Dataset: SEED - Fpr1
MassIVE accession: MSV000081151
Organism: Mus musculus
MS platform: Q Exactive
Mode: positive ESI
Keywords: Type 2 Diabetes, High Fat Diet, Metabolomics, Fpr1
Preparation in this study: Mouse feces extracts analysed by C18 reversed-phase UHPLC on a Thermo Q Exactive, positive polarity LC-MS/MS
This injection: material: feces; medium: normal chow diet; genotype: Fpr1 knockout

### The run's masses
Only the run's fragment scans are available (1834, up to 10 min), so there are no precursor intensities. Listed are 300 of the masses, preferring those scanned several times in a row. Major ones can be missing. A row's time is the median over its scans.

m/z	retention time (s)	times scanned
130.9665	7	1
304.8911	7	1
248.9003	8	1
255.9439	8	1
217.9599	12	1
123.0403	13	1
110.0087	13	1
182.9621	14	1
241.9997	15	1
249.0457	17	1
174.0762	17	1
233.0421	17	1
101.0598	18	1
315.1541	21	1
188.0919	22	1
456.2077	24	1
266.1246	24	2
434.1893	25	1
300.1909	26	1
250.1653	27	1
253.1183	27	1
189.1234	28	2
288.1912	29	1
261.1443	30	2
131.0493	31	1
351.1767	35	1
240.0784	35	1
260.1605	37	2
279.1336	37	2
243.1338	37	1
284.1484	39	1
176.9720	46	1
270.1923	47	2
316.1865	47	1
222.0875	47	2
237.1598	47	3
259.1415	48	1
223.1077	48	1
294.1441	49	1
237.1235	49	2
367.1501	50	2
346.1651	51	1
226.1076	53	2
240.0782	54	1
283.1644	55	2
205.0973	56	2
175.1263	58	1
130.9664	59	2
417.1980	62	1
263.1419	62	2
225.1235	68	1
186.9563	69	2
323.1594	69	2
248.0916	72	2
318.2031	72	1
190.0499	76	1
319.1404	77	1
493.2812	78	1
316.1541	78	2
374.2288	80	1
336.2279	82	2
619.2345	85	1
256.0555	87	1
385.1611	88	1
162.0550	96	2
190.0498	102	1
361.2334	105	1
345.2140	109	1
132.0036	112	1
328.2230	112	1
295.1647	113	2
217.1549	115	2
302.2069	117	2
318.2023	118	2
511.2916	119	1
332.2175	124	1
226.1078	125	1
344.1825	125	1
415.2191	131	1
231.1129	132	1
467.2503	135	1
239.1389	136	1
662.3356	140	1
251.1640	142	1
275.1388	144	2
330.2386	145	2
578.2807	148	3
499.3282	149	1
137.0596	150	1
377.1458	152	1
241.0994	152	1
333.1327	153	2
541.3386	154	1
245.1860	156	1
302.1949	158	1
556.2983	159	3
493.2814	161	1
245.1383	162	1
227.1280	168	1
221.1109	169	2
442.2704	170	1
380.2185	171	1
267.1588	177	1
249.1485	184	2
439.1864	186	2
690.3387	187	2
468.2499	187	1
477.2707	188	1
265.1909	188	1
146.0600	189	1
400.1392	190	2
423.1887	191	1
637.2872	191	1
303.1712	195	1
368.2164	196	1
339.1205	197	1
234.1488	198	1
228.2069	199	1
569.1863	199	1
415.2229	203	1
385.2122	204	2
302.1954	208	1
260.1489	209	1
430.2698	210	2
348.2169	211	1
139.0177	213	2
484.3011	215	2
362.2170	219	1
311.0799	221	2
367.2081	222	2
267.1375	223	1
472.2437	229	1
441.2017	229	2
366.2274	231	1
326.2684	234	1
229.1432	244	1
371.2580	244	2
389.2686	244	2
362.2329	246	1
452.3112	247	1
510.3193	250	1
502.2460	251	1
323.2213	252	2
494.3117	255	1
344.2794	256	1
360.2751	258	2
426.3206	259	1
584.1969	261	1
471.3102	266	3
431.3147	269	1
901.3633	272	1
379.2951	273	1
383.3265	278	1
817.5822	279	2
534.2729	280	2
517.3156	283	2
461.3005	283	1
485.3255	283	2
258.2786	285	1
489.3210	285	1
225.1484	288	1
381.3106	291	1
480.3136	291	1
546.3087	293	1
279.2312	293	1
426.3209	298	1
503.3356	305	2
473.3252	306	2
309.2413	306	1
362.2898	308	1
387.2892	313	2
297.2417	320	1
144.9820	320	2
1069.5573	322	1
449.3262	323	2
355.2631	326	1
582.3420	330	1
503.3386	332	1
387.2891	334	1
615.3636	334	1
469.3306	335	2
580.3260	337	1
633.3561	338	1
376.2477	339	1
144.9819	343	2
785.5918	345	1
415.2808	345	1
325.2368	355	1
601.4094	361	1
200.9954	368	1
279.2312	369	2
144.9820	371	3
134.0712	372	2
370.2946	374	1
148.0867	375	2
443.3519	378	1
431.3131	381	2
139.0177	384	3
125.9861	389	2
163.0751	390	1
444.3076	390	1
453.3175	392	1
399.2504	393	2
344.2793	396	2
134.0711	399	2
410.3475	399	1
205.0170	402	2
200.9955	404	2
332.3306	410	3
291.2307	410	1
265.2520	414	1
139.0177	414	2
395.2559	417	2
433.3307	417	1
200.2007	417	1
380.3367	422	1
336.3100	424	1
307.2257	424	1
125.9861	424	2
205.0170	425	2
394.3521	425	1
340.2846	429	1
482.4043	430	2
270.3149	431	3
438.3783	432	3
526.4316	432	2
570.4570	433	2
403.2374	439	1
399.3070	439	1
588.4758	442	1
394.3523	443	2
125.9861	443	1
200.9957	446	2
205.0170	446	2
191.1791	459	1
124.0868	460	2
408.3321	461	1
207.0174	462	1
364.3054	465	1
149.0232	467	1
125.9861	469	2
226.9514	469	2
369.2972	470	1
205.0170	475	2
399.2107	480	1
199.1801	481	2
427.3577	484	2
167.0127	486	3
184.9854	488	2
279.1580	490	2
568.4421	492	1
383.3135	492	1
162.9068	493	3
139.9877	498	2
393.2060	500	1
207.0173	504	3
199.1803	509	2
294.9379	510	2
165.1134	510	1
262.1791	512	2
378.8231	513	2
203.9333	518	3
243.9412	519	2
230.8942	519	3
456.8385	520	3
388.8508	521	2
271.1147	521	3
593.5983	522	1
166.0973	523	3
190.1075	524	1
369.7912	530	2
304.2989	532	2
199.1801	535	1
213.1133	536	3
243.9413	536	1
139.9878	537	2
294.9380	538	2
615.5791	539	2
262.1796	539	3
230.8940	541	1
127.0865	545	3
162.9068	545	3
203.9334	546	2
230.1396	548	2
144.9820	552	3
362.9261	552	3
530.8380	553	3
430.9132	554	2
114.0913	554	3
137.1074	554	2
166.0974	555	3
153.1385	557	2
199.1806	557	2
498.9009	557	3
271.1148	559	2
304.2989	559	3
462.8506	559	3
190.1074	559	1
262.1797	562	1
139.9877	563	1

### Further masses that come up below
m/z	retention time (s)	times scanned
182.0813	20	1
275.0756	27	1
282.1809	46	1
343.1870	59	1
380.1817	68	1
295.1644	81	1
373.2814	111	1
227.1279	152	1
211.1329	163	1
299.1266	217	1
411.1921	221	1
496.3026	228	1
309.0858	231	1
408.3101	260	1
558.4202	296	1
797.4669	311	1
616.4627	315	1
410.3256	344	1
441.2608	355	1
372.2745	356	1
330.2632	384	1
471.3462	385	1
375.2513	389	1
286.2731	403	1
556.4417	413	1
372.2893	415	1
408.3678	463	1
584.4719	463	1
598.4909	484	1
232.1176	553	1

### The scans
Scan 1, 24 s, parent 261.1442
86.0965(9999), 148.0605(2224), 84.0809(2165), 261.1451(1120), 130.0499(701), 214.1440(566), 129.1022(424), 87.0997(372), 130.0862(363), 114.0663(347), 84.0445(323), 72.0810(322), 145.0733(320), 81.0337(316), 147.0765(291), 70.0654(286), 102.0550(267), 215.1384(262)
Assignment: [M+H]+, C11H20N2O5, CC(C)CC(N)C(=O)NC(CCC(=O)O)C(=O)O, Leu-Glu [level 2] Stereochemistry is not determined.
Assigned peaks:
- m/z 70.0654 C4H8N+
- m/z 72.0810 C4H10N+
- m/z 84.0445 C4H6NO+
- m/z 84.0809 C5H10N+
- m/z 86.0965 C5H12N+
- m/z 102.0550 C4H8NO2+
- m/z 129.1022 C6H13N2O+
- m/z 130.0499 C5H8NO3+
- m/z 130.0862 C6H12NO2+
- m/z 147.0765 C5H11N2O3+
- m/z 148.0605 C5H10NO4+
- m/z 215.1384 C10H19N2O3+
- m/z 261.1451 precursor

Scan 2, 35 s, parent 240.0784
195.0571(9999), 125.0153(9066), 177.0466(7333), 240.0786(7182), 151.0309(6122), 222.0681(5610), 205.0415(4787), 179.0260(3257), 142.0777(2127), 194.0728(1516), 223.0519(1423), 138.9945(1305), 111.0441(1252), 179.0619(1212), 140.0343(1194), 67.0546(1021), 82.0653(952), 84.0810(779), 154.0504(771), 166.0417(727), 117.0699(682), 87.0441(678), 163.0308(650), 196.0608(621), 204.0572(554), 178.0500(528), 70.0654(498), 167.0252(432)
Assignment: Likely Hydroxynorketamine, NC1(c2ccccc2Cl)CCCC(O)C1=O (C12H14ClNO2, [M+H]+).
Ranked candidates for C12H14ClNO2 [M+H]+:
- Hydroxynorketamine, NC1(c2ccccc2Cl)CCCC(O)C1=O 71%
- 2-amino-2-(2-chlorophenyl)-5-hydroxycyclohexan-1-one, NC1(c2ccccc2Cl)CCC(O)CC1=O 5%
- not listed 24%
Assigned peaks:
- m/z 67.0546 C5H7+
- m/z 70.0654 C4H8N+
- m/z 82.0653 C5H8N+
- m/z 84.0810 C5H10N+
- m/z 87.0441 C4H7O2+
- m/z 111.0441 C6H7O2+
- m/z 117.0699 C9H9+
- m/z 125.0153 C7H6Cl+ chlorobenzyl
- m/z 138.9945 C7H4ClO+
- m/z 142.0777 C11H10+•
- m/z 151.0309 C9H8Cl+
- m/z 163.0308 C10H8Cl+
- m/z 166.0417 C9H9ClN+
- m/z 167.0252 C9H8ClO+
- m/z 177.0466 C11H10Cl+
- m/z 179.0260 C10H8ClO+
- m/z 179.0619 C11H12Cl+
- m/z 194.0728 C11H13ClN+
- m/z 195.0571 C11H12ClO+
- m/z 204.0572 C12H11ClN+
- m/z 205.0415 C12H10ClO+
- m/z 222.0681 C12H13ClNO+
- m/z 223.0519 C12H12ClO2+
- m/z 240.0786 precursor

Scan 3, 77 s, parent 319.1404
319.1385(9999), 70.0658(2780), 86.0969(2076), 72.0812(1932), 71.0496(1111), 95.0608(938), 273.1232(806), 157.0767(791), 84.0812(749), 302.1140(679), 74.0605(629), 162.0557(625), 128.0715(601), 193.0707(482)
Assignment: [M+H]+ of C15H18N4O4; a weak lead is NCC(=O)NC(Cc1c[nH]c2ccccc12)C(=O)NCC(=O)O or something close to it. This scan alone may not settle the call.
Assigned peaks:
- m/z 70.0658 C4H8N+
- m/z 71.0496 C4H7O+
- m/z 72.0812 C4H10N+
- m/z 74.0605 C3H8NO+
- m/z 84.0812 C5H10N+
- m/z 86.0969 C5H12N+
- m/z 95.0608 C5H7N2+
- m/z 128.0715 C6H10NO2+
- m/z 157.0767 C10H9N2+
- m/z 162.0557 C9H8NO2+
- m/z 302.1140 C15H16N3O4+
- m/z 319.1385 precursor

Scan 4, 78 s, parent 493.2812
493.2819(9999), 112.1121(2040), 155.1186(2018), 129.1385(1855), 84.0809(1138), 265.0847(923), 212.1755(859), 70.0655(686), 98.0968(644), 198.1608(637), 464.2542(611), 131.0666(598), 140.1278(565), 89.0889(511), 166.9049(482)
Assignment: [M+H]+ of C28H36N4O4; a weak lead is O=C1C2c3cc(ccc3OC2c2ccc(O)cc2)C2CC(O)=NCCCN1CCCCNCCCN2 or something close to it. Likely class: 2-arylbenzofuran flavonoids.
Ranked candidates for C28H36N4O4 [M+H]+:
- O=C1C2c3cc(ccc3OC2c2ccc(O)cc2)C2CC(O)=NCCCN1CCCCNCCCN2 36%
- O=C1CC2NCCCNCCCCN(CCCN1)C(=O)C1c3c(cccc32)OC1c1ccc(O)cc1 12%
- O=C1CC2NCCCNCCCCN(CCCN1)C(=O)C=Cc1ccc(O)c(c1)Oc1ccc2cc1 9%
- O=C1CC2NCCCCNCCCN(CCCN1)C(=O)C1c3cc2ccc3OC1c1ccc(O)cc1 6%
- not listed 37%
Assigned peaks:
- m/z 70.0655 C4H8N+
- m/z 84.0809 C5H10N+
- m/z 98.0968 C6H12N+
- m/z 112.1121 C7H14N+
- m/z 129.1385 C7H17N2+
- m/z 155.1186 C8H15N2O+
- m/z 198.1608 C10H20N3O+
- m/z 212.1755 C11H22N3O+
- m/z 464.2542 C27H34N3O4+
- m/z 493.2819 precursor

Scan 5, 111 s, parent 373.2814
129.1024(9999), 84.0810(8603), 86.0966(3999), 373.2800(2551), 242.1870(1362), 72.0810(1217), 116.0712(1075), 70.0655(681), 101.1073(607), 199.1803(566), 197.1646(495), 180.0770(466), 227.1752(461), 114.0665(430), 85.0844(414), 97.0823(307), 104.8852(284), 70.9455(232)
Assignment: [M+H]+ of C18H36N4O4; a weak lead is Leu-Lys-Leu, CC(C)CC(N)C(=O)NC(CCCCN)C(=O)NC(CC(C)C)C(=O)O or something close to it.
Assigned peaks:
- m/z 70.0655 C4H8N+
- m/z 72.0810 C4H10N+
- m/z 84.0810 C5H10N+
- m/z 86.0966 C5H12N+
- m/z 101.1073 C5H13N2+
- m/z 114.0665 C4H8N3O+
- m/z 116.0712 C5H10NO2+
- m/z 129.1024 C6H13N2O+
- m/z 180.0770 C8H10N3O2+
- m/z 197.1646 C11H21N2O+
- m/z 199.1803 C11H23N2O+
- m/z 227.1752 C12H23N2O2+
- m/z 242.1870 C12H24N3O2+
- m/z 373.2800 precursor

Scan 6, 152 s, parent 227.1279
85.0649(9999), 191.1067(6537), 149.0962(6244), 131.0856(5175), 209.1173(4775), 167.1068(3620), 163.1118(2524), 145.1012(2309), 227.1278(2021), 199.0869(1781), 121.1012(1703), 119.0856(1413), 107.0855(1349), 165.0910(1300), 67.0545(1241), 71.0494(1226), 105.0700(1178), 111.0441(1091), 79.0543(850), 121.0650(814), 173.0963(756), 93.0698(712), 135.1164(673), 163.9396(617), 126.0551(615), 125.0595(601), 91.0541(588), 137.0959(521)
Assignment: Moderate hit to 12-hydroxyjasmonic acid, C(=CCC1C(=O)CCC1CC(=O)O)CCO; C12H18O4 as [M+H]+. The formula is firmer than the structure.
Assigned peaks:
- m/z 67.0545 C5H7+
- m/z 71.0494 C4H7O+
- m/z 79.0543 C6H7+
- m/z 85.0649 C5H9O+
- m/z 93.0698 C7H9+
- m/z 105.0700 C8H9+
- m/z 111.0441 C6H7O2+
- m/z 119.0856 C9H11+
- m/z 125.0595 C7H9O2+
- m/z 131.0856 C10H11+
- m/z 137.0959 C9H13O+
- m/z 145.1012 C11H13+
- m/z 149.0962 C10H13O+
- m/z 163.1118 C11H15O+
- m/z 165.0910 C10H13O2+
- m/z 167.1068 C10H15O2+
- m/z 173.0963 C12H13O+
- m/z 191.1067 C12H15O2+
- m/z 209.1173 C12H17O3+
- m/z 227.1278 precursor

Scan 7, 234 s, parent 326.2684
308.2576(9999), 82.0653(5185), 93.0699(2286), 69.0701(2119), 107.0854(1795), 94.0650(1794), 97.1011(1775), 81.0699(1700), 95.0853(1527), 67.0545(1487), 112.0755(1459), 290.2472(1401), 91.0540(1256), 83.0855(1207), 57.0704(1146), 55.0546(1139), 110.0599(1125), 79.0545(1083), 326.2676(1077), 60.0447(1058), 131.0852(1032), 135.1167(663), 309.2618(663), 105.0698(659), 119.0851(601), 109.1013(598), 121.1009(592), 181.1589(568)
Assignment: Tentatively the lipid SPB 19:3;O3 (C19H35NO3, [M+H]+).
Assigned peaks:
- m/z 55.0546 C4H7+
- m/z 57.0704 C4H9+
- m/z 60.0447 C2H6NO+
- m/z 67.0545 C5H7+
- m/z 69.0701 C5H9+
- m/z 79.0545 C6H7+
- m/z 81.0699 C6H9+
- m/z 82.0653 C5H8N+
- m/z 83.0855 C6H11+
- m/z 91.0540 C7H7+
- m/z 93.0699 C7H9+
- m/z 94.0650 C6H8N+
- m/z 95.0853 C7H11+
- m/z 97.1011 C7H13+
- m/z 105.0698 C8H9+
- m/z 107.0854 C8H11+
- m/z 109.1013 C8H13+
- m/z 110.0599 C6H8NO+
- m/z 112.0755 C6H10NO+
- m/z 119.0851 C9H11+
- m/z 121.1009 C9H13+
- m/z 131.0852 C10H11+
- m/z 135.1167 C10H15+
- m/z 181.1589 C12H21O+
- m/z 290.2472 C19H32NO+
- m/z 308.2576 C19H34NO2+
- m/z 326.2676 precursor

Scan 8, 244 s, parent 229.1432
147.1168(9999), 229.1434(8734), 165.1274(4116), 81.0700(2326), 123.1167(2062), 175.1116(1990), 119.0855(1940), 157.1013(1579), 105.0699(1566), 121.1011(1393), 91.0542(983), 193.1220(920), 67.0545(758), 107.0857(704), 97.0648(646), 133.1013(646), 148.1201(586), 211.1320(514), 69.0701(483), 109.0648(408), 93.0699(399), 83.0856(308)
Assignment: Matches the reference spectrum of FA 12:2;O2: C12H20O4, ion [M+H]+.
Assigned peaks:
- m/z 67.0545 C5H7+
- m/z 69.0701 C5H9+
- m/z 81.0700 C6H9+
- m/z 83.0856 C6H11+
- m/z 91.0542 C7H7+
- m/z 93.0699 C7H9+
- m/z 97.0648 C6H9O+
- m/z 105.0699 C8H9+
- m/z 107.0857 C8H11+
- m/z 109.0648 C7H9O+
- m/z 119.0855 C9H11+
- m/z 121.1011 C9H13+
- m/z 123.1167 C9H15+
- m/z 133.1013 C10H13+
- m/z 147.1168 C11H15+
- m/z 157.1013 C12H13+
- m/z 165.1274 C11H17O+
- m/z 175.1116 C12H15O+
- m/z 193.1220 C12H17O2+
- m/z 229.1434 precursor

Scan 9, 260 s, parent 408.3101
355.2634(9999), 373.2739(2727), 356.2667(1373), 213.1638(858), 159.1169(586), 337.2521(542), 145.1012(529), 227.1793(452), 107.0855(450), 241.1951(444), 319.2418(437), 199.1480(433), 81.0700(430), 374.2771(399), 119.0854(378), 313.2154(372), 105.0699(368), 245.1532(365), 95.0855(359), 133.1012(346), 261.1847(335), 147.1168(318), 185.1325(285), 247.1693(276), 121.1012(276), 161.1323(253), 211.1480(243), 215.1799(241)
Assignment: [M+NH4]+ of C24H38O4; a weak lead is 7alpha-hydroxy-3-oxo-5beta-cholan-24-oate, CC(CCC(=O)O)C1CCC2C3C(O)CC4CC(=O)CCC4(C)C3CCC12C or something close to it.
Assigned peaks:
- m/z 81.0700 C6H9+
- m/z 107.0855 C8H11+
- m/z 145.1012 C11H13+
- m/z 159.1169 C12H15+
- m/z 199.1480 C15H19+
- m/z 213.1638 C16H21+
- m/z 319.2418 C24H31+
- m/z 337.2521 C24H33O+
- m/z 355.2634 C24H35O2+
- m/z 373.2739 C24H37O3+

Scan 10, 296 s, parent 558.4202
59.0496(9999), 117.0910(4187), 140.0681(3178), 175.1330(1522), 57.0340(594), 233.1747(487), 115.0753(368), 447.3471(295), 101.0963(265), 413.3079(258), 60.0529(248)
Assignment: C27H56O10, seen as [M+NH4]+; assigned to PPG (9), CC(O)COC(C)COC(C)COC(C)COC(C)COC(C)COC(C)COC(C)COC(C)CO.
Ranked candidates for C27H56O10 [M+NH4]+:
- PPG (9), CC(O)COC(C)COC(C)COC(C)COC(C)COC(C)COC(C)COC(C)COC(C)CO 95%
- not listed 5%
Assigned peaks:
- m/z 57.0340 C3H5O+
- m/z 59.0496 C3H7O+
- m/z 117.0910 C6H13O2+
- m/z 175.1330 C9H19O3+
- m/z 233.1747 C12H25O4+

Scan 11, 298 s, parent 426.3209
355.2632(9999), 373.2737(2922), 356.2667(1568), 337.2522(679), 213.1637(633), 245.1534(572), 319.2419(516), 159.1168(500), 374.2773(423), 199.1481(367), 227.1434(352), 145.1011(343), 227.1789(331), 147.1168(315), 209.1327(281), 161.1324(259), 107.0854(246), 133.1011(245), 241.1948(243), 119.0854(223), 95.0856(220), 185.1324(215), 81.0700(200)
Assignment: [M+NH4]+, C24H40O5, CC(CCC(=O)O)C1CCC2C3C(O)CC4CC(O)CCC4(C)C3CC(O)C12C, cholic acid [level 2].
Assigned peaks:
- m/z 81.0700 C6H9+
- m/z 95.0856 C7H11+
- m/z 107.0854 C8H11+
- m/z 119.0854 C9H11+
- m/z 133.1011 C10H13+
- m/z 145.1011 C11H13+
- m/z 147.1168 C11H15+
- m/z 159.1168 C12H15+
- m/z 161.1324 C12H17+
- m/z 185.1324 C14H17+
- m/z 199.1481 C15H19+
- m/z 209.1327 C16H17+
- m/z 213.1637 C16H21+
- m/z 227.1434 C16H19O+
- m/z 227.1789 C17H23+
- m/z 337.2522 C24H33O+
- m/z 355.2632 C24H35O2+
- m/z 373.2737 C24H37O3+

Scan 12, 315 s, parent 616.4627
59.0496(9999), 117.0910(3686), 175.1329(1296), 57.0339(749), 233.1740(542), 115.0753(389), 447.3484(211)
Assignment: Likely PPG (10), CC(O)COC(C)COC(C)COC(C)COC(C)COC(C)COC(C)COC(C)COC(C)COC(C)CO (C30H62O11, [M+NH4]+).
Ranked candidates for C30H62O11 [M+NH4]+:
- PPG (10), CC(O)COC(C)COC(C)COC(C)COC(C)COC(C)COC(C)COC(C)COC(C)COC(C)CO 81%
- CC(O)COC(C)COC(C)COC(C)COC(C)COCC(C)OCC(C)OCC(C)OCC(C)OCC(C)O 6%
- not listed 13%
Assigned peaks:
- m/z 57.0339 C3H5O+
- m/z 59.0496 C3H7O+
- m/z 117.0910 C6H13O2+
- m/z 175.1329 C9H19O3+
- m/z 233.1740 C12H25O4+

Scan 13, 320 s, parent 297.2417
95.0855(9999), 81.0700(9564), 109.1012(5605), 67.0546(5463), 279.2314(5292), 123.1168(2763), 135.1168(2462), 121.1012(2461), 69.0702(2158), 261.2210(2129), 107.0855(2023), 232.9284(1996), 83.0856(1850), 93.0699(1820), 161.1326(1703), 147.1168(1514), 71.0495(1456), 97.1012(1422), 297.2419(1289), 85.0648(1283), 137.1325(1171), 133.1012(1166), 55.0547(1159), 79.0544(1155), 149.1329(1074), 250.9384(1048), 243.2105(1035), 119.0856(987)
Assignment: Tentatively the lipid FA 18:1;O2 (C18H34O4, [M+H-H2O]+).
Assigned peaks:
- m/z 55.0547 C4H7+
- m/z 67.0546 C5H7+
- m/z 69.0702 C5H9+
- m/z 71.0495 C4H7O+
- m/z 79.0544 C6H7+
- m/z 81.0700 C6H9+
- m/z 83.0856 C6H11+
- m/z 85.0648 C5H9O+
- m/z 93.0699 C7H9+
- m/z 95.0855 C7H11+
- m/z 97.1012 C7H13+
- m/z 107.0855 C8H11+
- m/z 109.1012 C8H13+
- m/z 119.0856 C9H11+
- m/z 121.1012 C9H13+
- m/z 123.1168 C9H15+
- m/z 133.1012 C10H13+
- m/z 135.1168 C10H15+
- m/z 137.1325 C10H17+
- m/z 147.1168 C11H15+
- m/z 149.1329 C11H17+
- m/z 161.1326 C12H17+
- m/z 243.2105 C18H27+
- m/z 261.2210 C18H29O+
- m/z 279.2314 C18H31O2+
- m/z 297.2419 precursor

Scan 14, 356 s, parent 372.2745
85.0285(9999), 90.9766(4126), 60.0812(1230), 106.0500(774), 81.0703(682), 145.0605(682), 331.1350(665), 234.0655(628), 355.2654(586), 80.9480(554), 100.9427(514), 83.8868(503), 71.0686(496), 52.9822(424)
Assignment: acylcarnitine; CAR 13:1;O; C20H37NO5; [M+H]+. The places of the oxygens and of any double bond are not determined.
Assigned peaks:
- m/z 60.0812 C3H10N+
- m/z 81.0703 C6H9+
- m/z 85.0285 C4H5O2+
- m/z 106.0500 C3H8NO3+

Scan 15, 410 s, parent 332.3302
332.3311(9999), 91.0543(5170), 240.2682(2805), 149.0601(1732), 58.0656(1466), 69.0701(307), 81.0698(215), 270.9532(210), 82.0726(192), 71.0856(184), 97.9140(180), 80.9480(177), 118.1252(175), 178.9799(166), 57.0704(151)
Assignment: [M]+ of C23H42N: Benzyl-dimethyl-tetradecylammonium, CCCCCCCCCCCCCC[N+](C)(C)Cc1ccccc1, or an isomer much like it.
Assigned peaks:
- m/z 58.0656 C3H8N+
- m/z 69.0701 C5H9+
- m/z 81.0698 C6H9+
- m/z 91.0543 C7H7+
- m/z 240.2682 C16H34N+
- m/z 332.3311 precursor

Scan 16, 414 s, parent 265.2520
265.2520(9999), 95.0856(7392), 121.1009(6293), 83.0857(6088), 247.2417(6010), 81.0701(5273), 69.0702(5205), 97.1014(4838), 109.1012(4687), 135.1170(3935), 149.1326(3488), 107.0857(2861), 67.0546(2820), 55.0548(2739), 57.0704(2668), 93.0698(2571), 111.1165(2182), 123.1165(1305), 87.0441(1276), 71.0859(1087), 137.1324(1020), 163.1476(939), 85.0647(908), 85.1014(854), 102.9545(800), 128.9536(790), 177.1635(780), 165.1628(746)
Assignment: FA 18:1, C18H34O2, [M+H-H2O]+ (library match).
Assigned peaks:
- m/z 55.0548 C4H7+
- m/z 57.0704 C4H9+
- m/z 67.0546 C5H7+
- m/z 69.0702 C5H9+
- m/z 71.0859 C5H11+
- m/z 81.0701 C6H9+
- m/z 83.0857 C6H11+
- m/z 85.0647 C5H9O+
- m/z 85.1014 C6H13+
- m/z 93.0698 C7H9+
- m/z 95.0856 C7H11+
- m/z 97.1014 C7H13+
- m/z 107.0857 C8H11+
- m/z 109.1012 C8H13+
- m/z 111.1165 C8H15+
- m/z 121.1009 C9H13+
- m/z 123.1165 C9H15+
- m/z 135.1170 C10H15+
- m/z 137.1324 C10H17+
- m/z 149.1326 C11H17+
- m/z 163.1476 C12H19+
- m/z 165.1628 C12H21+
- m/z 177.1635 C13H21+
- m/z 247.2417 C18H31+
- m/z 265.2520 precursor

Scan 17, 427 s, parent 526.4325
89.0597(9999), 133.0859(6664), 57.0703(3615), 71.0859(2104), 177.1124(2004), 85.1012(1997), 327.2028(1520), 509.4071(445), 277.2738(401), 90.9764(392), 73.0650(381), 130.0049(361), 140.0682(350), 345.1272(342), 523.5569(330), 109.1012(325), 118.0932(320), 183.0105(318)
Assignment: [M+NH4]+ of C27H56O8; a weak lead is CCCCCCCCCCCCCOCCOCCOCCOCCOCCOCCOCCO or something close to it.
Assigned peaks:
- m/z 57.0703 C4H9+
- m/z 71.0859 C5H11+
- m/z 85.1012 C6H13+
- m/z 327.2028 C14H31O8+
- m/z 509.4071 C27H57O8+

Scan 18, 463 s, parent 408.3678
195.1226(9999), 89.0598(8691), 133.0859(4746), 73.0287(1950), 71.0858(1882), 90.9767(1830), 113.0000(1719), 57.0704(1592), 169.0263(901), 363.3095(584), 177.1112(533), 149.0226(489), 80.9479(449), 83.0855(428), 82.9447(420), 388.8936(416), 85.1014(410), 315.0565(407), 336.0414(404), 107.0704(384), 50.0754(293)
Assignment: [M+NH4]+ of C22H46O5; a weak lead is 2-[2-[2-(2-tetradecoxyethoxy)ethoxy]ethoxy]ethanol, CCCCCCCCCCCCCCOCCOCCOCCOCCO or something close to it. Likely class: Organooxygen compounds.
Assigned peaks:
- m/z 57.0704 C4H9+
- m/z 71.0858 C5H11+
- m/z 73.0287 C3H5O2+
- m/z 83.0855 C6H11+
- m/z 85.1014 C6H13+
- m/z 195.1226 C8H19O5+
- m/z 363.3095 C20H43O5+

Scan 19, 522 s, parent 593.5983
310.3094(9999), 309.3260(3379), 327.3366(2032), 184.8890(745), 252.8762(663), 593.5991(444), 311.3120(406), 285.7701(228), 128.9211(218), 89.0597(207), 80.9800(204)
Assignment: [M+H]+ of C38H76N2O2; probably CCCCCCCCCCCCCCCCCC(=O)NCCNC(=O)CCCCCCCCCCCCCCCCC or a near isomer. Likely class: Fatty Acyls.
Assigned peaks:
- m/z 309.3260 C20H41N2+
- m/z 310.3094 C20H40NO+
- m/z 327.3366 C20H43N2O+
- m/z 593.5991 precursor

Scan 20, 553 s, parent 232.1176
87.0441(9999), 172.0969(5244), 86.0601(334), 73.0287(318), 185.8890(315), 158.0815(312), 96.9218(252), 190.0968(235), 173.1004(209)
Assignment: Tentatively 2-[acetyl(2-acetyloxyethyl)amino]ethyl acetate, CC(=O)OCCN(CCOC(C)=O)C(C)=O (C10H17NO5, [M+H]+).
Ranked candidates for C10H17NO5 [M+H]+:
- 2-[acetyl(2-acetyloxyethyl)amino]ethyl acetate, CC(=O)OCCN(CCOC(C)=O)C(C)=O 51%
- not listed 49%
Assigned peaks:
- m/z 87.0441 C4H7O2+
- m/z 172.0969 C8H14NO3+

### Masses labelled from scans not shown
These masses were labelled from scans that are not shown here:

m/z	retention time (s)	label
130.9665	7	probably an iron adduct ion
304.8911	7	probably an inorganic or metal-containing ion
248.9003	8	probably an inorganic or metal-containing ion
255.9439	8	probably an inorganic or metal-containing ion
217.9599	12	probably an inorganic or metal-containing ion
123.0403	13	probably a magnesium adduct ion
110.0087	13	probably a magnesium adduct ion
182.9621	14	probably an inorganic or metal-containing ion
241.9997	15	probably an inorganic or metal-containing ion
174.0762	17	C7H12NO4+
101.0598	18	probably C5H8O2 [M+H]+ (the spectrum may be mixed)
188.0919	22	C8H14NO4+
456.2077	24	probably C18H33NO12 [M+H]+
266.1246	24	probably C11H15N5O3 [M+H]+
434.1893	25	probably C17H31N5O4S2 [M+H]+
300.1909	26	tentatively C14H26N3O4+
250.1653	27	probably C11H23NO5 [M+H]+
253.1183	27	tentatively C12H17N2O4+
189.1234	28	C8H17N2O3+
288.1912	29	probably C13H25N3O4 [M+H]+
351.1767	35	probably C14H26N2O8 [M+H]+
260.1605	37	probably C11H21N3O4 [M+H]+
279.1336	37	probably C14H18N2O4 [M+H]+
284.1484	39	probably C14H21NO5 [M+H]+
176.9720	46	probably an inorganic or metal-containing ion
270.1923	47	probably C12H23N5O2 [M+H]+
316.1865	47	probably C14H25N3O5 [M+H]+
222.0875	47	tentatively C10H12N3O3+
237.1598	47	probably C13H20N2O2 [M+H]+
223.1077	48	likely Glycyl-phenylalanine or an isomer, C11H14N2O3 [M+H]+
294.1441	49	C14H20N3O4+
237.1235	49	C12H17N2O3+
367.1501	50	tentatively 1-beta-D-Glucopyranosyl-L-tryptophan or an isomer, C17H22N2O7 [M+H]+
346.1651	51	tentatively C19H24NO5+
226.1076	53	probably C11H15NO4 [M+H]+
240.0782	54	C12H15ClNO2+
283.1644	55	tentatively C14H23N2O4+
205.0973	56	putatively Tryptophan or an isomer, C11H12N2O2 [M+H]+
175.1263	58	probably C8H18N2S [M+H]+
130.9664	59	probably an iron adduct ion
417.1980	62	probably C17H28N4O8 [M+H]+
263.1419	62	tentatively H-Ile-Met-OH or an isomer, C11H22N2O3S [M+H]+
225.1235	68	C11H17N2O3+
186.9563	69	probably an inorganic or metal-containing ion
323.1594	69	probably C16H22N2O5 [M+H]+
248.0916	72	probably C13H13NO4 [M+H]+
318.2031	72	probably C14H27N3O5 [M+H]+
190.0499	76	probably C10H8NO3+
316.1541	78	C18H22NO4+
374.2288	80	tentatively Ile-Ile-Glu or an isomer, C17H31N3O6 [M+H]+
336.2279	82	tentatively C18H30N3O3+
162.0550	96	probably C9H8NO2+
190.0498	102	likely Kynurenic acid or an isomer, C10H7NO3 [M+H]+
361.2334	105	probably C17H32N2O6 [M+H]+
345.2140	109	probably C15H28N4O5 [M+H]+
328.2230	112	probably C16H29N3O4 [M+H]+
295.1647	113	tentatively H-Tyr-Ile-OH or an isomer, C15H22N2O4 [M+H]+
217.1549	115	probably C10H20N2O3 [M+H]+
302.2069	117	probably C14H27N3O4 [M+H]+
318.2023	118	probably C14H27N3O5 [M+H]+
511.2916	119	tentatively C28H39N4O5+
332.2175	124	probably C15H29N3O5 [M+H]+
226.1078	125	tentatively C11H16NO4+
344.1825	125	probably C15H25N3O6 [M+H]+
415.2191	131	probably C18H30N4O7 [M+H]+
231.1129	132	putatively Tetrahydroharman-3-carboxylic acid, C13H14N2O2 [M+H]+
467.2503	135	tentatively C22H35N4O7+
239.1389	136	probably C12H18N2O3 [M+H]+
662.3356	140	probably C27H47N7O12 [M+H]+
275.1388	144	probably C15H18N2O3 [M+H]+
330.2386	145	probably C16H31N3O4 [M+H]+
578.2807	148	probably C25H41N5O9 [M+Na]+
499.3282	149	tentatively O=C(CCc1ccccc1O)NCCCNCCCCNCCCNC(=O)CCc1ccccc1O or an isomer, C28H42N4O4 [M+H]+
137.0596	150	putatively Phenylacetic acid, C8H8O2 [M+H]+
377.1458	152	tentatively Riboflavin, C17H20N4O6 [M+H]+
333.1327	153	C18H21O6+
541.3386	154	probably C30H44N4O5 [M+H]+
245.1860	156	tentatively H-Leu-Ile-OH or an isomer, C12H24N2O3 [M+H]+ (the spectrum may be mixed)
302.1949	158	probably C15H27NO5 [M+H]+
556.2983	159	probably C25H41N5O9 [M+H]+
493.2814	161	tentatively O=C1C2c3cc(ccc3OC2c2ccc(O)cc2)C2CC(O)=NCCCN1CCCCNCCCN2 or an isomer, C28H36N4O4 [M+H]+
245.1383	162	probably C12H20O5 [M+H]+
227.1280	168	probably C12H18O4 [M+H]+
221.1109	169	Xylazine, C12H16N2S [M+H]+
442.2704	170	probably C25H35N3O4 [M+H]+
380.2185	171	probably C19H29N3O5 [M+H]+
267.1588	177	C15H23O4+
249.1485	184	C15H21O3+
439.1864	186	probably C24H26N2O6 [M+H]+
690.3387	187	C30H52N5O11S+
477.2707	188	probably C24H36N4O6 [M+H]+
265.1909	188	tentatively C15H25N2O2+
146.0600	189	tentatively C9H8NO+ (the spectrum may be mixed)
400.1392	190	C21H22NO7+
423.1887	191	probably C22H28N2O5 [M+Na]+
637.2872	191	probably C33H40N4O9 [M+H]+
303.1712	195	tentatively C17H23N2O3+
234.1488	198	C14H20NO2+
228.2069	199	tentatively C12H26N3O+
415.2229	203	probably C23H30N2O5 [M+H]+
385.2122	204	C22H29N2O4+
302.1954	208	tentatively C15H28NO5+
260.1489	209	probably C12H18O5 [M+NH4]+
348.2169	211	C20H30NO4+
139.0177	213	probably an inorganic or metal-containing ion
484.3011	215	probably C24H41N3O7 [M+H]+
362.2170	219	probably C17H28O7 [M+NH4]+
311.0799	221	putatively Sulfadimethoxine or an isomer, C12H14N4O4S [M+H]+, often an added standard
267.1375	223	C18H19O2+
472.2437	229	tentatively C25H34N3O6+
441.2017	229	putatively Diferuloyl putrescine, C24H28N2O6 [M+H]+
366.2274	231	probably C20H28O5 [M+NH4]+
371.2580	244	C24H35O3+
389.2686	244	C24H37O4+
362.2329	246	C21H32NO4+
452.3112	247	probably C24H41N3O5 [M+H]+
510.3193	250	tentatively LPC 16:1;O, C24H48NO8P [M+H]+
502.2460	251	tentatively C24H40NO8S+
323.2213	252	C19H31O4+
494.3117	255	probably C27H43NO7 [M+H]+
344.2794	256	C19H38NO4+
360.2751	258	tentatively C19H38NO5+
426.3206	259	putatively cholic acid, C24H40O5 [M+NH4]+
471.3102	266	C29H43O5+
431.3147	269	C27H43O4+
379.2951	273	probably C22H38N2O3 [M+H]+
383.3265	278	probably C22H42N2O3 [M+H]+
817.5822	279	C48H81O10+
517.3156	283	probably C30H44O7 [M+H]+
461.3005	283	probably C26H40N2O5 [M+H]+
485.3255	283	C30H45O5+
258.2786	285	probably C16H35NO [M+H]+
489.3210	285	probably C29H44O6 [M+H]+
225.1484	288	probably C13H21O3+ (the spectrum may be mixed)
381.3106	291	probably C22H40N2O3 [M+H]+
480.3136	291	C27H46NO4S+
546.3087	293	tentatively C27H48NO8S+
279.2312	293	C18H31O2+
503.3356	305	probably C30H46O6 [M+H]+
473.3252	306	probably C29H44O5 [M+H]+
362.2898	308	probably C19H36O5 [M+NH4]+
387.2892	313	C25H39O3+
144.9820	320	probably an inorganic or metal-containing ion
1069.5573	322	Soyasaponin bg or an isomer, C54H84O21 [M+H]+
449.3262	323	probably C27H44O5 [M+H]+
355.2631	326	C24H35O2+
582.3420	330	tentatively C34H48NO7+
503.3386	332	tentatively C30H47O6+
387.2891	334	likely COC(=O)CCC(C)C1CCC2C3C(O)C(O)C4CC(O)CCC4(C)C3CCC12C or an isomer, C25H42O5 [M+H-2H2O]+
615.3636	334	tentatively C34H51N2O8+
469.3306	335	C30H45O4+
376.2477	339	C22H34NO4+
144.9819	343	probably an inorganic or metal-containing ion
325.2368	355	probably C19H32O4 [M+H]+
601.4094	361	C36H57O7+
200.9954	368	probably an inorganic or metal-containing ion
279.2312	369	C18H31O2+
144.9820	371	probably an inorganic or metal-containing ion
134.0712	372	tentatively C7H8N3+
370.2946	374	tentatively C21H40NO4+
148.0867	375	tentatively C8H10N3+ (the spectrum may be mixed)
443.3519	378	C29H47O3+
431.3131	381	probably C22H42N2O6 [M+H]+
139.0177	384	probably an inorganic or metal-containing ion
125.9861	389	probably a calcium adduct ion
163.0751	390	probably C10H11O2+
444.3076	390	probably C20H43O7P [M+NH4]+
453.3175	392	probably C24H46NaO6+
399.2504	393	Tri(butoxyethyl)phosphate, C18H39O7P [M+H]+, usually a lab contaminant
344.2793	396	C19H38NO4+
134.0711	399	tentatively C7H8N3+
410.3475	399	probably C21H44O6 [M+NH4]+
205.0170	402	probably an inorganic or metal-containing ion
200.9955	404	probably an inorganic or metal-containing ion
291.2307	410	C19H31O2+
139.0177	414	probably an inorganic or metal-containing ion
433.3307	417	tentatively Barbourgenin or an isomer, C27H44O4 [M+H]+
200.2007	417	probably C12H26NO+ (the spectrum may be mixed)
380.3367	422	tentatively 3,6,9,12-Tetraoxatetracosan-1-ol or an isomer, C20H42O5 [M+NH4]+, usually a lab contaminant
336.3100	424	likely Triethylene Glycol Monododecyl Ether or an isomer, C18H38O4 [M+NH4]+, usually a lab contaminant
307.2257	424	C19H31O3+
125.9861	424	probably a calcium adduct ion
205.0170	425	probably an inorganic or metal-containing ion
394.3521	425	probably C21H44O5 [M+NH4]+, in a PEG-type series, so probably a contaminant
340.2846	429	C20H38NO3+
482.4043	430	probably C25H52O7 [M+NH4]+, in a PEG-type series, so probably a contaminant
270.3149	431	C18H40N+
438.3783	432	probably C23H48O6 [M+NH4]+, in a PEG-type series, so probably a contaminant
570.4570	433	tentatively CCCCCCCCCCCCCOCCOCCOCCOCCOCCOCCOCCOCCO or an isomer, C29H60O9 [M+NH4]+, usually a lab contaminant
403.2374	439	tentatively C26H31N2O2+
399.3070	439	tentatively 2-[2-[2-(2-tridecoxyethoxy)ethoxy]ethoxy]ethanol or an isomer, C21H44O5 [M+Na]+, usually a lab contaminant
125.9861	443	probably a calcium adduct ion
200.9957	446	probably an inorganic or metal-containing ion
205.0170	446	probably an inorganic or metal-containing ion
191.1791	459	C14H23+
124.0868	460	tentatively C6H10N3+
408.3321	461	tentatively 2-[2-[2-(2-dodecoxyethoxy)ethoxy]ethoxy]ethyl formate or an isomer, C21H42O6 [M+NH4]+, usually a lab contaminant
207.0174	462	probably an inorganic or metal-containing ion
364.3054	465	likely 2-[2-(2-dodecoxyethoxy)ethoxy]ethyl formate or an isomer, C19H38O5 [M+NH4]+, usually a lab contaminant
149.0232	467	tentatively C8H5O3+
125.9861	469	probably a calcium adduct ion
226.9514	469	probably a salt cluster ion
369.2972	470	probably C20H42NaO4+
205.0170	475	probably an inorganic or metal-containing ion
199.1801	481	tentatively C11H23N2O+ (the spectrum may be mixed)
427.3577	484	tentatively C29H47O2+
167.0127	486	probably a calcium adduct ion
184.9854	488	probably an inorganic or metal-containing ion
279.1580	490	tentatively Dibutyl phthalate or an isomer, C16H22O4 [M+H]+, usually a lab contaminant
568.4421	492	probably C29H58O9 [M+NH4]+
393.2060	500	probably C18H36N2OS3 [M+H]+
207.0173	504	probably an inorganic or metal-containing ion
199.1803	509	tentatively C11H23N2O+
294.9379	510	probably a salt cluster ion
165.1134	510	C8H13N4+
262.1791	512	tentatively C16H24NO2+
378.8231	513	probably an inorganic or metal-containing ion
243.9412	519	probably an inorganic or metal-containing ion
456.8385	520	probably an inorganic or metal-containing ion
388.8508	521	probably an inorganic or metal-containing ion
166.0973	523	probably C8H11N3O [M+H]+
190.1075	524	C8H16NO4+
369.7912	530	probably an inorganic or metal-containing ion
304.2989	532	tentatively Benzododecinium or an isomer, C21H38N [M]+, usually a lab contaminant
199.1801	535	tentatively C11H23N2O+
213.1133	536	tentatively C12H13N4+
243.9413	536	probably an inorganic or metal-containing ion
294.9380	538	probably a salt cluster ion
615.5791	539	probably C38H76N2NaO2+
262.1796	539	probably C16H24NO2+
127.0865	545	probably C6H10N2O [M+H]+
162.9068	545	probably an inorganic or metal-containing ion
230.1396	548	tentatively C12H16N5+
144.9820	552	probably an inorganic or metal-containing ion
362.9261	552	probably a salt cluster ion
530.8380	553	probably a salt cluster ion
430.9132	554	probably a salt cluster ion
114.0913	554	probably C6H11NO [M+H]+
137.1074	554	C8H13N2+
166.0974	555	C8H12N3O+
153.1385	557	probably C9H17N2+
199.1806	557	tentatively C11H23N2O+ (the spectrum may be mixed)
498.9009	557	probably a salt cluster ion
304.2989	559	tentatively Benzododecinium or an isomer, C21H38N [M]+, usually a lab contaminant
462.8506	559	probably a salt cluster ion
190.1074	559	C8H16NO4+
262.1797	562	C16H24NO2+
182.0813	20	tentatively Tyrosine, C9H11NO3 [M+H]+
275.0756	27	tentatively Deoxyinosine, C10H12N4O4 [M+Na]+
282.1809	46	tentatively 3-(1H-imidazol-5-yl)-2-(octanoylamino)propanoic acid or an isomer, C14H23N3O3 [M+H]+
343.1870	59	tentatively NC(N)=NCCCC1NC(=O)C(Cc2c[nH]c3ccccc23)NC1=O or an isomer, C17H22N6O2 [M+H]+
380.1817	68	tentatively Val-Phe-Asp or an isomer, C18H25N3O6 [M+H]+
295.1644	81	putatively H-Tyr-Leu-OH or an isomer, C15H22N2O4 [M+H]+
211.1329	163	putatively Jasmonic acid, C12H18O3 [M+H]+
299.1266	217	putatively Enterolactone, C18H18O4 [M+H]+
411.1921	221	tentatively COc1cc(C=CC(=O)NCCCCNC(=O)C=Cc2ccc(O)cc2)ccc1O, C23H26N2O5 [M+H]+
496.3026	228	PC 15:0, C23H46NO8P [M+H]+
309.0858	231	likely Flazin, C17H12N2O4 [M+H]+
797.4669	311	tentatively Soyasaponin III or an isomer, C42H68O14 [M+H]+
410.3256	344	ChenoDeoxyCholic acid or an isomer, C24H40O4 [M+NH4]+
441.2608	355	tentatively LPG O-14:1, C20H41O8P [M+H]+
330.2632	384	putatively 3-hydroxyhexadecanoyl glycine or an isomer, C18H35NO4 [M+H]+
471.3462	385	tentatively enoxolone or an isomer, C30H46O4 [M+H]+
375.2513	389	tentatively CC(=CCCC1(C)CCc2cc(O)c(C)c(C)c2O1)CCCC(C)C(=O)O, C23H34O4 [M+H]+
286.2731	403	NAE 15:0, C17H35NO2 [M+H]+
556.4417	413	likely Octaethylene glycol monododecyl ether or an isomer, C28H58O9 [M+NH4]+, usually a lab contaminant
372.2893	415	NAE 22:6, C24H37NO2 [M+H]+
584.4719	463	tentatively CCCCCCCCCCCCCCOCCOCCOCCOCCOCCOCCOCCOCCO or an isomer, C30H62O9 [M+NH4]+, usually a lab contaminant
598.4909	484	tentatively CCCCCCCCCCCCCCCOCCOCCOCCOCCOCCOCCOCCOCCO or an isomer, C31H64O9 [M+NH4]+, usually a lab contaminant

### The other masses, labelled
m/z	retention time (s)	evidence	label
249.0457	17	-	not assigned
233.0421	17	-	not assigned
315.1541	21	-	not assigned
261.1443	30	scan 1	putatively Leu-Glu or an isomer, C11H20N2O5 [M+H]+
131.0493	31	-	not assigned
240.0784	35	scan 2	likely Hydroxynorketamine, C12H14ClNO2 [M+H]+
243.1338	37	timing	probably [M+H-NH3]+ of the molecule that gives 260.1605 (C11H21N3O4)
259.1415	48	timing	probably [M+Na]+ of the molecule that gives 237.1598 (C13H20N2O2)
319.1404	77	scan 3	tentatively NCC(=O)NC(Cc1c[nH]c2ccccc12)C(=O)NCC(=O)O or an isomer, C15H18N4O4 [M+H]+
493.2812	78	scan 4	tentatively O=C1C2c3cc(ccc3OC2c2ccc(O)cc2)C2CC(O)=NCCCN1CCCCNCCCN2 or an isomer, C28H36N4O4 [M+H]+
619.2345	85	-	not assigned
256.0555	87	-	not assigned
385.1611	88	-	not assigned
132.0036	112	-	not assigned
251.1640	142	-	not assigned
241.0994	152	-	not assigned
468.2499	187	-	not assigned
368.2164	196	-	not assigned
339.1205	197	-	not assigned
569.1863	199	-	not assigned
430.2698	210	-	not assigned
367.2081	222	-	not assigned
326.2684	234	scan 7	tentatively SPB 19:3;O3, C19H35NO3 [M+H]+
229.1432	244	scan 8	putatively FA 12:2;O2, C12H20O4 [M+H]+
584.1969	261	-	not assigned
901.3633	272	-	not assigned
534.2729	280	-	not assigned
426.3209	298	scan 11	putatively cholic acid, C24H40O5 [M+NH4]+
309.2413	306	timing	probably [M+H-2H2O]+ of the molecule that gives 362.2898 (C19H36O5)
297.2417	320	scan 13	tentatively FA 18:1;O2, C18H34O4 [M+H-H2O]+
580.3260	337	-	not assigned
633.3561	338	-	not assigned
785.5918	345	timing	probably [2M+H]+ of the molecule that gives 410.3256 (ChenoDeoxyCholic acid or an isomer)
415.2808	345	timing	probably [M+Na]+ of the molecule that gives 410.3256 (ChenoDeoxyCholic acid or an isomer)
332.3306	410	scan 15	Benzyl-dimethyl-tetradecylammonium or an isomer, C23H42N [M]+, usually a lab contaminant
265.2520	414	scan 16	putatively FA 18:1, C18H34O2 [M+H-H2O]+
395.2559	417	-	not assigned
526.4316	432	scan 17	tentatively CCCCCCCCCCCCCOCCOCCOCCOCCOCCOCCOCCO or an isomer, C27H56O8 [M+NH4]+, usually a lab contaminant
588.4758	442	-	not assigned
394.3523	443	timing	probably [M+NH4]+ of the molecule that gives 399.3070 (C21H44O5), usually a lab contaminant
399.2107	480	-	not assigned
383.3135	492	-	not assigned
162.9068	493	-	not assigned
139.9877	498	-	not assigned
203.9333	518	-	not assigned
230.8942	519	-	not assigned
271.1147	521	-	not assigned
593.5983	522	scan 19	likely CCCCCCCCCCCCCCCCCC(=O)NCCNC(=O)CCCCCCCCCCCCCCCCC or an isomer, C38H76N2O2 [M+H]+, usually a lab contaminant
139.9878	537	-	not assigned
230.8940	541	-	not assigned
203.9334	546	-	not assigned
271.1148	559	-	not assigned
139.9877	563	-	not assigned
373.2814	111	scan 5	tentatively Leu-Lys-Leu or an isomer, C18H36N4O4 [M+H]+
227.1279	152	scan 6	tentatively 12-hydroxyjasmonic acid or an isomer, C12H18O4 [M+H]+
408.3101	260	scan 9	tentatively 7alpha-hydroxy-3-oxo-5beta-cholan-24-oate or an isomer, C24H38O4 [M+NH4]+
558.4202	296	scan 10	PPG (9), C27H56O10 [M+NH4]+, usually a lab contaminant
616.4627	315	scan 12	likely PPG (10), C30H62O11 [M+NH4]+, usually a lab contaminant
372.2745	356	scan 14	CAR 13:1;O, C20H37NO5 [M+H]+
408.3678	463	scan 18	tentatively 2-[2-[2-(2-tetradecoxyethoxy)ethoxy]ethoxy]ethanol or an isomer, C22H46O5 [M+NH4]+, usually a lab contaminant
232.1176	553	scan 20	tentatively 2-[acetyl(2-acetyloxyethyl)amino]ethyl acetate, C10H17NO5 [M+H]+, usually a lab contaminant

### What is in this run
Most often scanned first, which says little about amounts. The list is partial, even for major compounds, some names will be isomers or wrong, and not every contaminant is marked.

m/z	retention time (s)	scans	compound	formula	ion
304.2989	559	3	tentatively Benzododecinium or an isomer, usually a lab contaminant	C21H38N	[M]+
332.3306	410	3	Benzyl-dimethyl-tetradecylammonium or an isomer, usually a lab contaminant	C23H42N	[M]+
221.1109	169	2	Xylazine	C12H16N2S	[M+H]+
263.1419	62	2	tentatively H-Ile-Met-OH or an isomer	C11H22N2O3S	[M+H]+
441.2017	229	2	putatively Diferuloyl putrescine	C24H28N2O6	[M+H]+
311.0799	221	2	putatively Sulfadimethoxine or an isomer, often an added standard	C12H14N4O4S	[M+H]+
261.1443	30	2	putatively Leu-Glu or an isomer	C11H20N2O5	[M+H]+
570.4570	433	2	tentatively CCCCCCCCCCCCCOCCOCCOCCOCCOCCOCCOCCOCCO or an isomer, usually a lab contaminant	C29H60O9	[M+NH4]+
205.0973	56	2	putatively Tryptophan or an isomer	C11H12N2O2	[M+H]+
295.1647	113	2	tentatively H-Tyr-Ile-OH or an isomer	C15H22N2O4	[M+H]+
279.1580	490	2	tentatively Dibutyl phthalate or an isomer, usually a lab contaminant	C16H22O4	[M+H]+
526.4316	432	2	tentatively CCCCCCCCCCCCCOCCOCCOCCOCCOCCOCCOCCO or an isomer, usually a lab contaminant	C27H56O8	[M+NH4]+
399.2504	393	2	Tri(butoxyethyl)phosphate, usually a lab contaminant	C18H39O7P	[M+H]+
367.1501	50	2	tentatively 1-beta-D-Glucopyranosyl-L-tryptophan or an isomer	C17H22N2O7	[M+H]+
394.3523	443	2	tentatively 2-[2-[2-(2-tridecoxyethoxy)ethoxy]ethoxy]ethanol or an isomer, usually a lab contaminant	C21H44O5	probably [M+NH4]+
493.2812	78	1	tentatively O=C1C2c3cc(ccc3OC2c2ccc(O)cc2)C2CC(O)=NCCCN1CCCCNCCCN2 or an isomer	C28H36N4O4	[M+H]+
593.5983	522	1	likely CCCCCCCCCCCCCCCCCC(=O)NCCNC(=O)CCCCCCCCCCCCCCCCC or an isomer, usually a lab contaminant	C38H76N2O2	[M+H]+
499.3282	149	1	tentatively O=C(CCc1ccccc1O)NCCCNCCCCNCCCNC(=O)CCc1ccccc1O or an isomer	C28H42N4O4	[M+H]+
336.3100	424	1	likely Triethylene Glycol Monododecyl Ether or an isomer, usually a lab contaminant	C18H38O4	[M+NH4]+
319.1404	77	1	tentatively NCC(=O)NC(Cc1c[nH]c2ccccc12)C(=O)NCC(=O)O or an isomer	C15H18N4O4	[M+H]+
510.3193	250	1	tentatively LPC 16:1;O	C24H48NO8P	[M+H]+
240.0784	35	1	likely Hydroxynorketamine	C12H14ClNO2	[M+H]+
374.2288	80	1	tentatively Ile-Ile-Glu or an isomer	C17H31N3O6	[M+H]+
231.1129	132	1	putatively Tetrahydroharman-3-carboxylic acid	C13H14N2O2	[M+H]+
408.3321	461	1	tentatively 2-[2-[2-(2-dodecoxyethoxy)ethoxy]ethoxy]ethyl formate or an isomer, usually a lab contaminant	C21H42O6	[M+NH4]+
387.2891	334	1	likely COC(=O)CCC(C)C1CCC2C3C(O)C(O)C4CC(O)CCC4(C)C3CCC12C or an isomer	C25H42O5	[M+H-2H2O]+
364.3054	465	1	likely 2-[2-(2-dodecoxyethoxy)ethoxy]ethyl formate or an isomer, usually a lab contaminant	C19H38O5	[M+NH4]+
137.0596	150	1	putatively Phenylacetic acid	C8H8O2	[M+H]+
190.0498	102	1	likely Kynurenic acid or an isomer	C10H7NO3	[M+H]+
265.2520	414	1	putatively FA 18:1	C18H34O2	[M+H-H2O]+
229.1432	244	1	putatively FA 12:2;O2	C12H20O4	[M+H]+
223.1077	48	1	likely Glycyl-phenylalanine or an isomer	C11H14N2O3	[M+H]+
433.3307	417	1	tentatively Barbourgenin or an isomer	C27H44O4	[M+H]+
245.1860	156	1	tentatively H-Leu-Ile-OH or an isomer (the spectrum may be mixed)	C12H24N2O3	[M+H]+
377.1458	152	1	tentatively Riboflavin	C17H20N4O6	[M+H]+
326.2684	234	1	tentatively SPB 19:3;O3	C19H35NO3	[M+H]+
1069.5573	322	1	Soyasaponin bg or an isomer	C54H84O21	[M+H]+
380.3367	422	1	tentatively 3,6,9,12-Tetraoxatetracosan-1-ol or an isomer, usually a lab contaminant	C20H42O5	[M+NH4]+
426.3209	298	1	putatively cholic acid	C24H40O5	[M+NH4]+
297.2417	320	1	tentatively FA 18:1;O2	C18H34O4	[M+H-H2O]+
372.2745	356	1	CAR 13:1;O	C20H37NO5	[M+H]+
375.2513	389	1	tentatively CC(=CCCC1(C)CCc2cc(O)c(C)c(C)c2O1)CCCC(C)C(=O)O	C23H34O4	[M+H]+
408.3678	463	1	tentatively 2-[2-[2-(2-tetradecoxyethoxy)ethoxy]ethoxy]ethanol or an isomer, usually a lab contaminant	C22H46O5	[M+NH4]+
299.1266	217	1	putatively Enterolactone	C18H18O4	[M+H]+
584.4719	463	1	tentatively CCCCCCCCCCCCCCOCCOCCOCCOCCOCCOCCOCCOCCO or an isomer, usually a lab contaminant	C30H62O9	[M+NH4]+
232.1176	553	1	tentatively 2-[acetyl(2-acetyloxyethyl)amino]ethyl acetate, usually a lab contaminant	C10H17NO5	[M+H]+
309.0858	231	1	likely Flazin	C17H12N2O4	[M+H]+
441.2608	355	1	tentatively LPG O-14:1	C20H41O8P	[M+H]+
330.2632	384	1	putatively 3-hydroxyhexadecanoyl glycine or an isomer	C18H35NO4	[M+H]+
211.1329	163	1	putatively Jasmonic acid	C12H18O3	[M+H]+
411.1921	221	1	tentatively COc1cc(C=CC(=O)NCCCCNC(=O)C=Cc2ccc(O)cc2)ccc1O	C23H26N2O5	[M+H]+
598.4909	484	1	tentatively CCCCCCCCCCCCCCCOCCOCCOCCOCCOCCOCCOCCOCCO or an isomer, usually a lab contaminant	C31H64O9	[M+NH4]+
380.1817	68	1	tentatively Val-Phe-Asp or an isomer	C18H25N3O6	[M+H]+
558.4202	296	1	PPG (9), usually a lab contaminant	C27H56O10	[M+NH4]+
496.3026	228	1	PC 15:0	C23H46NO8P	[M+H]+
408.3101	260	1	tentatively 7alpha-hydroxy-3-oxo-5beta-cholan-24-oate or an isomer	C24H38O4	[M+NH4]+
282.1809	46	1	tentatively 3-(1H-imidazol-5-yl)-2-(octanoylamino)propanoic acid or an isomer	C14H23N3O3	[M+H]+
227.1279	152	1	tentatively 12-hydroxyjasmonic acid or an isomer	C12H18O4	[M+H]+
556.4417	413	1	likely Octaethylene glycol monododecyl ether or an isomer, usually a lab contaminant	C28H58O9	[M+NH4]+
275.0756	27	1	tentatively Deoxyinosine	C10H12N4O4	[M+Na]+
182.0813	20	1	tentatively Tyrosine	C9H11NO3	[M+H]+
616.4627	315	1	likely PPG (10), usually a lab contaminant	C30H62O11	[M+NH4]+
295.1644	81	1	putatively H-Tyr-Leu-OH or an isomer	C15H22N2O4	[M+H]+
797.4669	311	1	tentatively Soyasaponin III or an isomer	C42H68O14	[M+H]+
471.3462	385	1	tentatively enoxolone or an isomer	C30H46O4	[M+H]+
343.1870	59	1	tentatively NC(N)=NCCCC1NC(=O)C(Cc2c[nH]c3ccccc23)NC1=O or an isomer	C17H22N6O2	[M+H]+
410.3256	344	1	ChenoDeoxyCholic acid or an isomer	C24H40O4	[M+NH4]+
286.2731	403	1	NAE 15:0	C17H35NO2	[M+H]+
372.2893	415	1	NAE 22:6	C24H37NO2	[M+H]+
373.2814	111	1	tentatively Leu-Lys-Leu or an isomer	C18H36N4O4	[M+H]+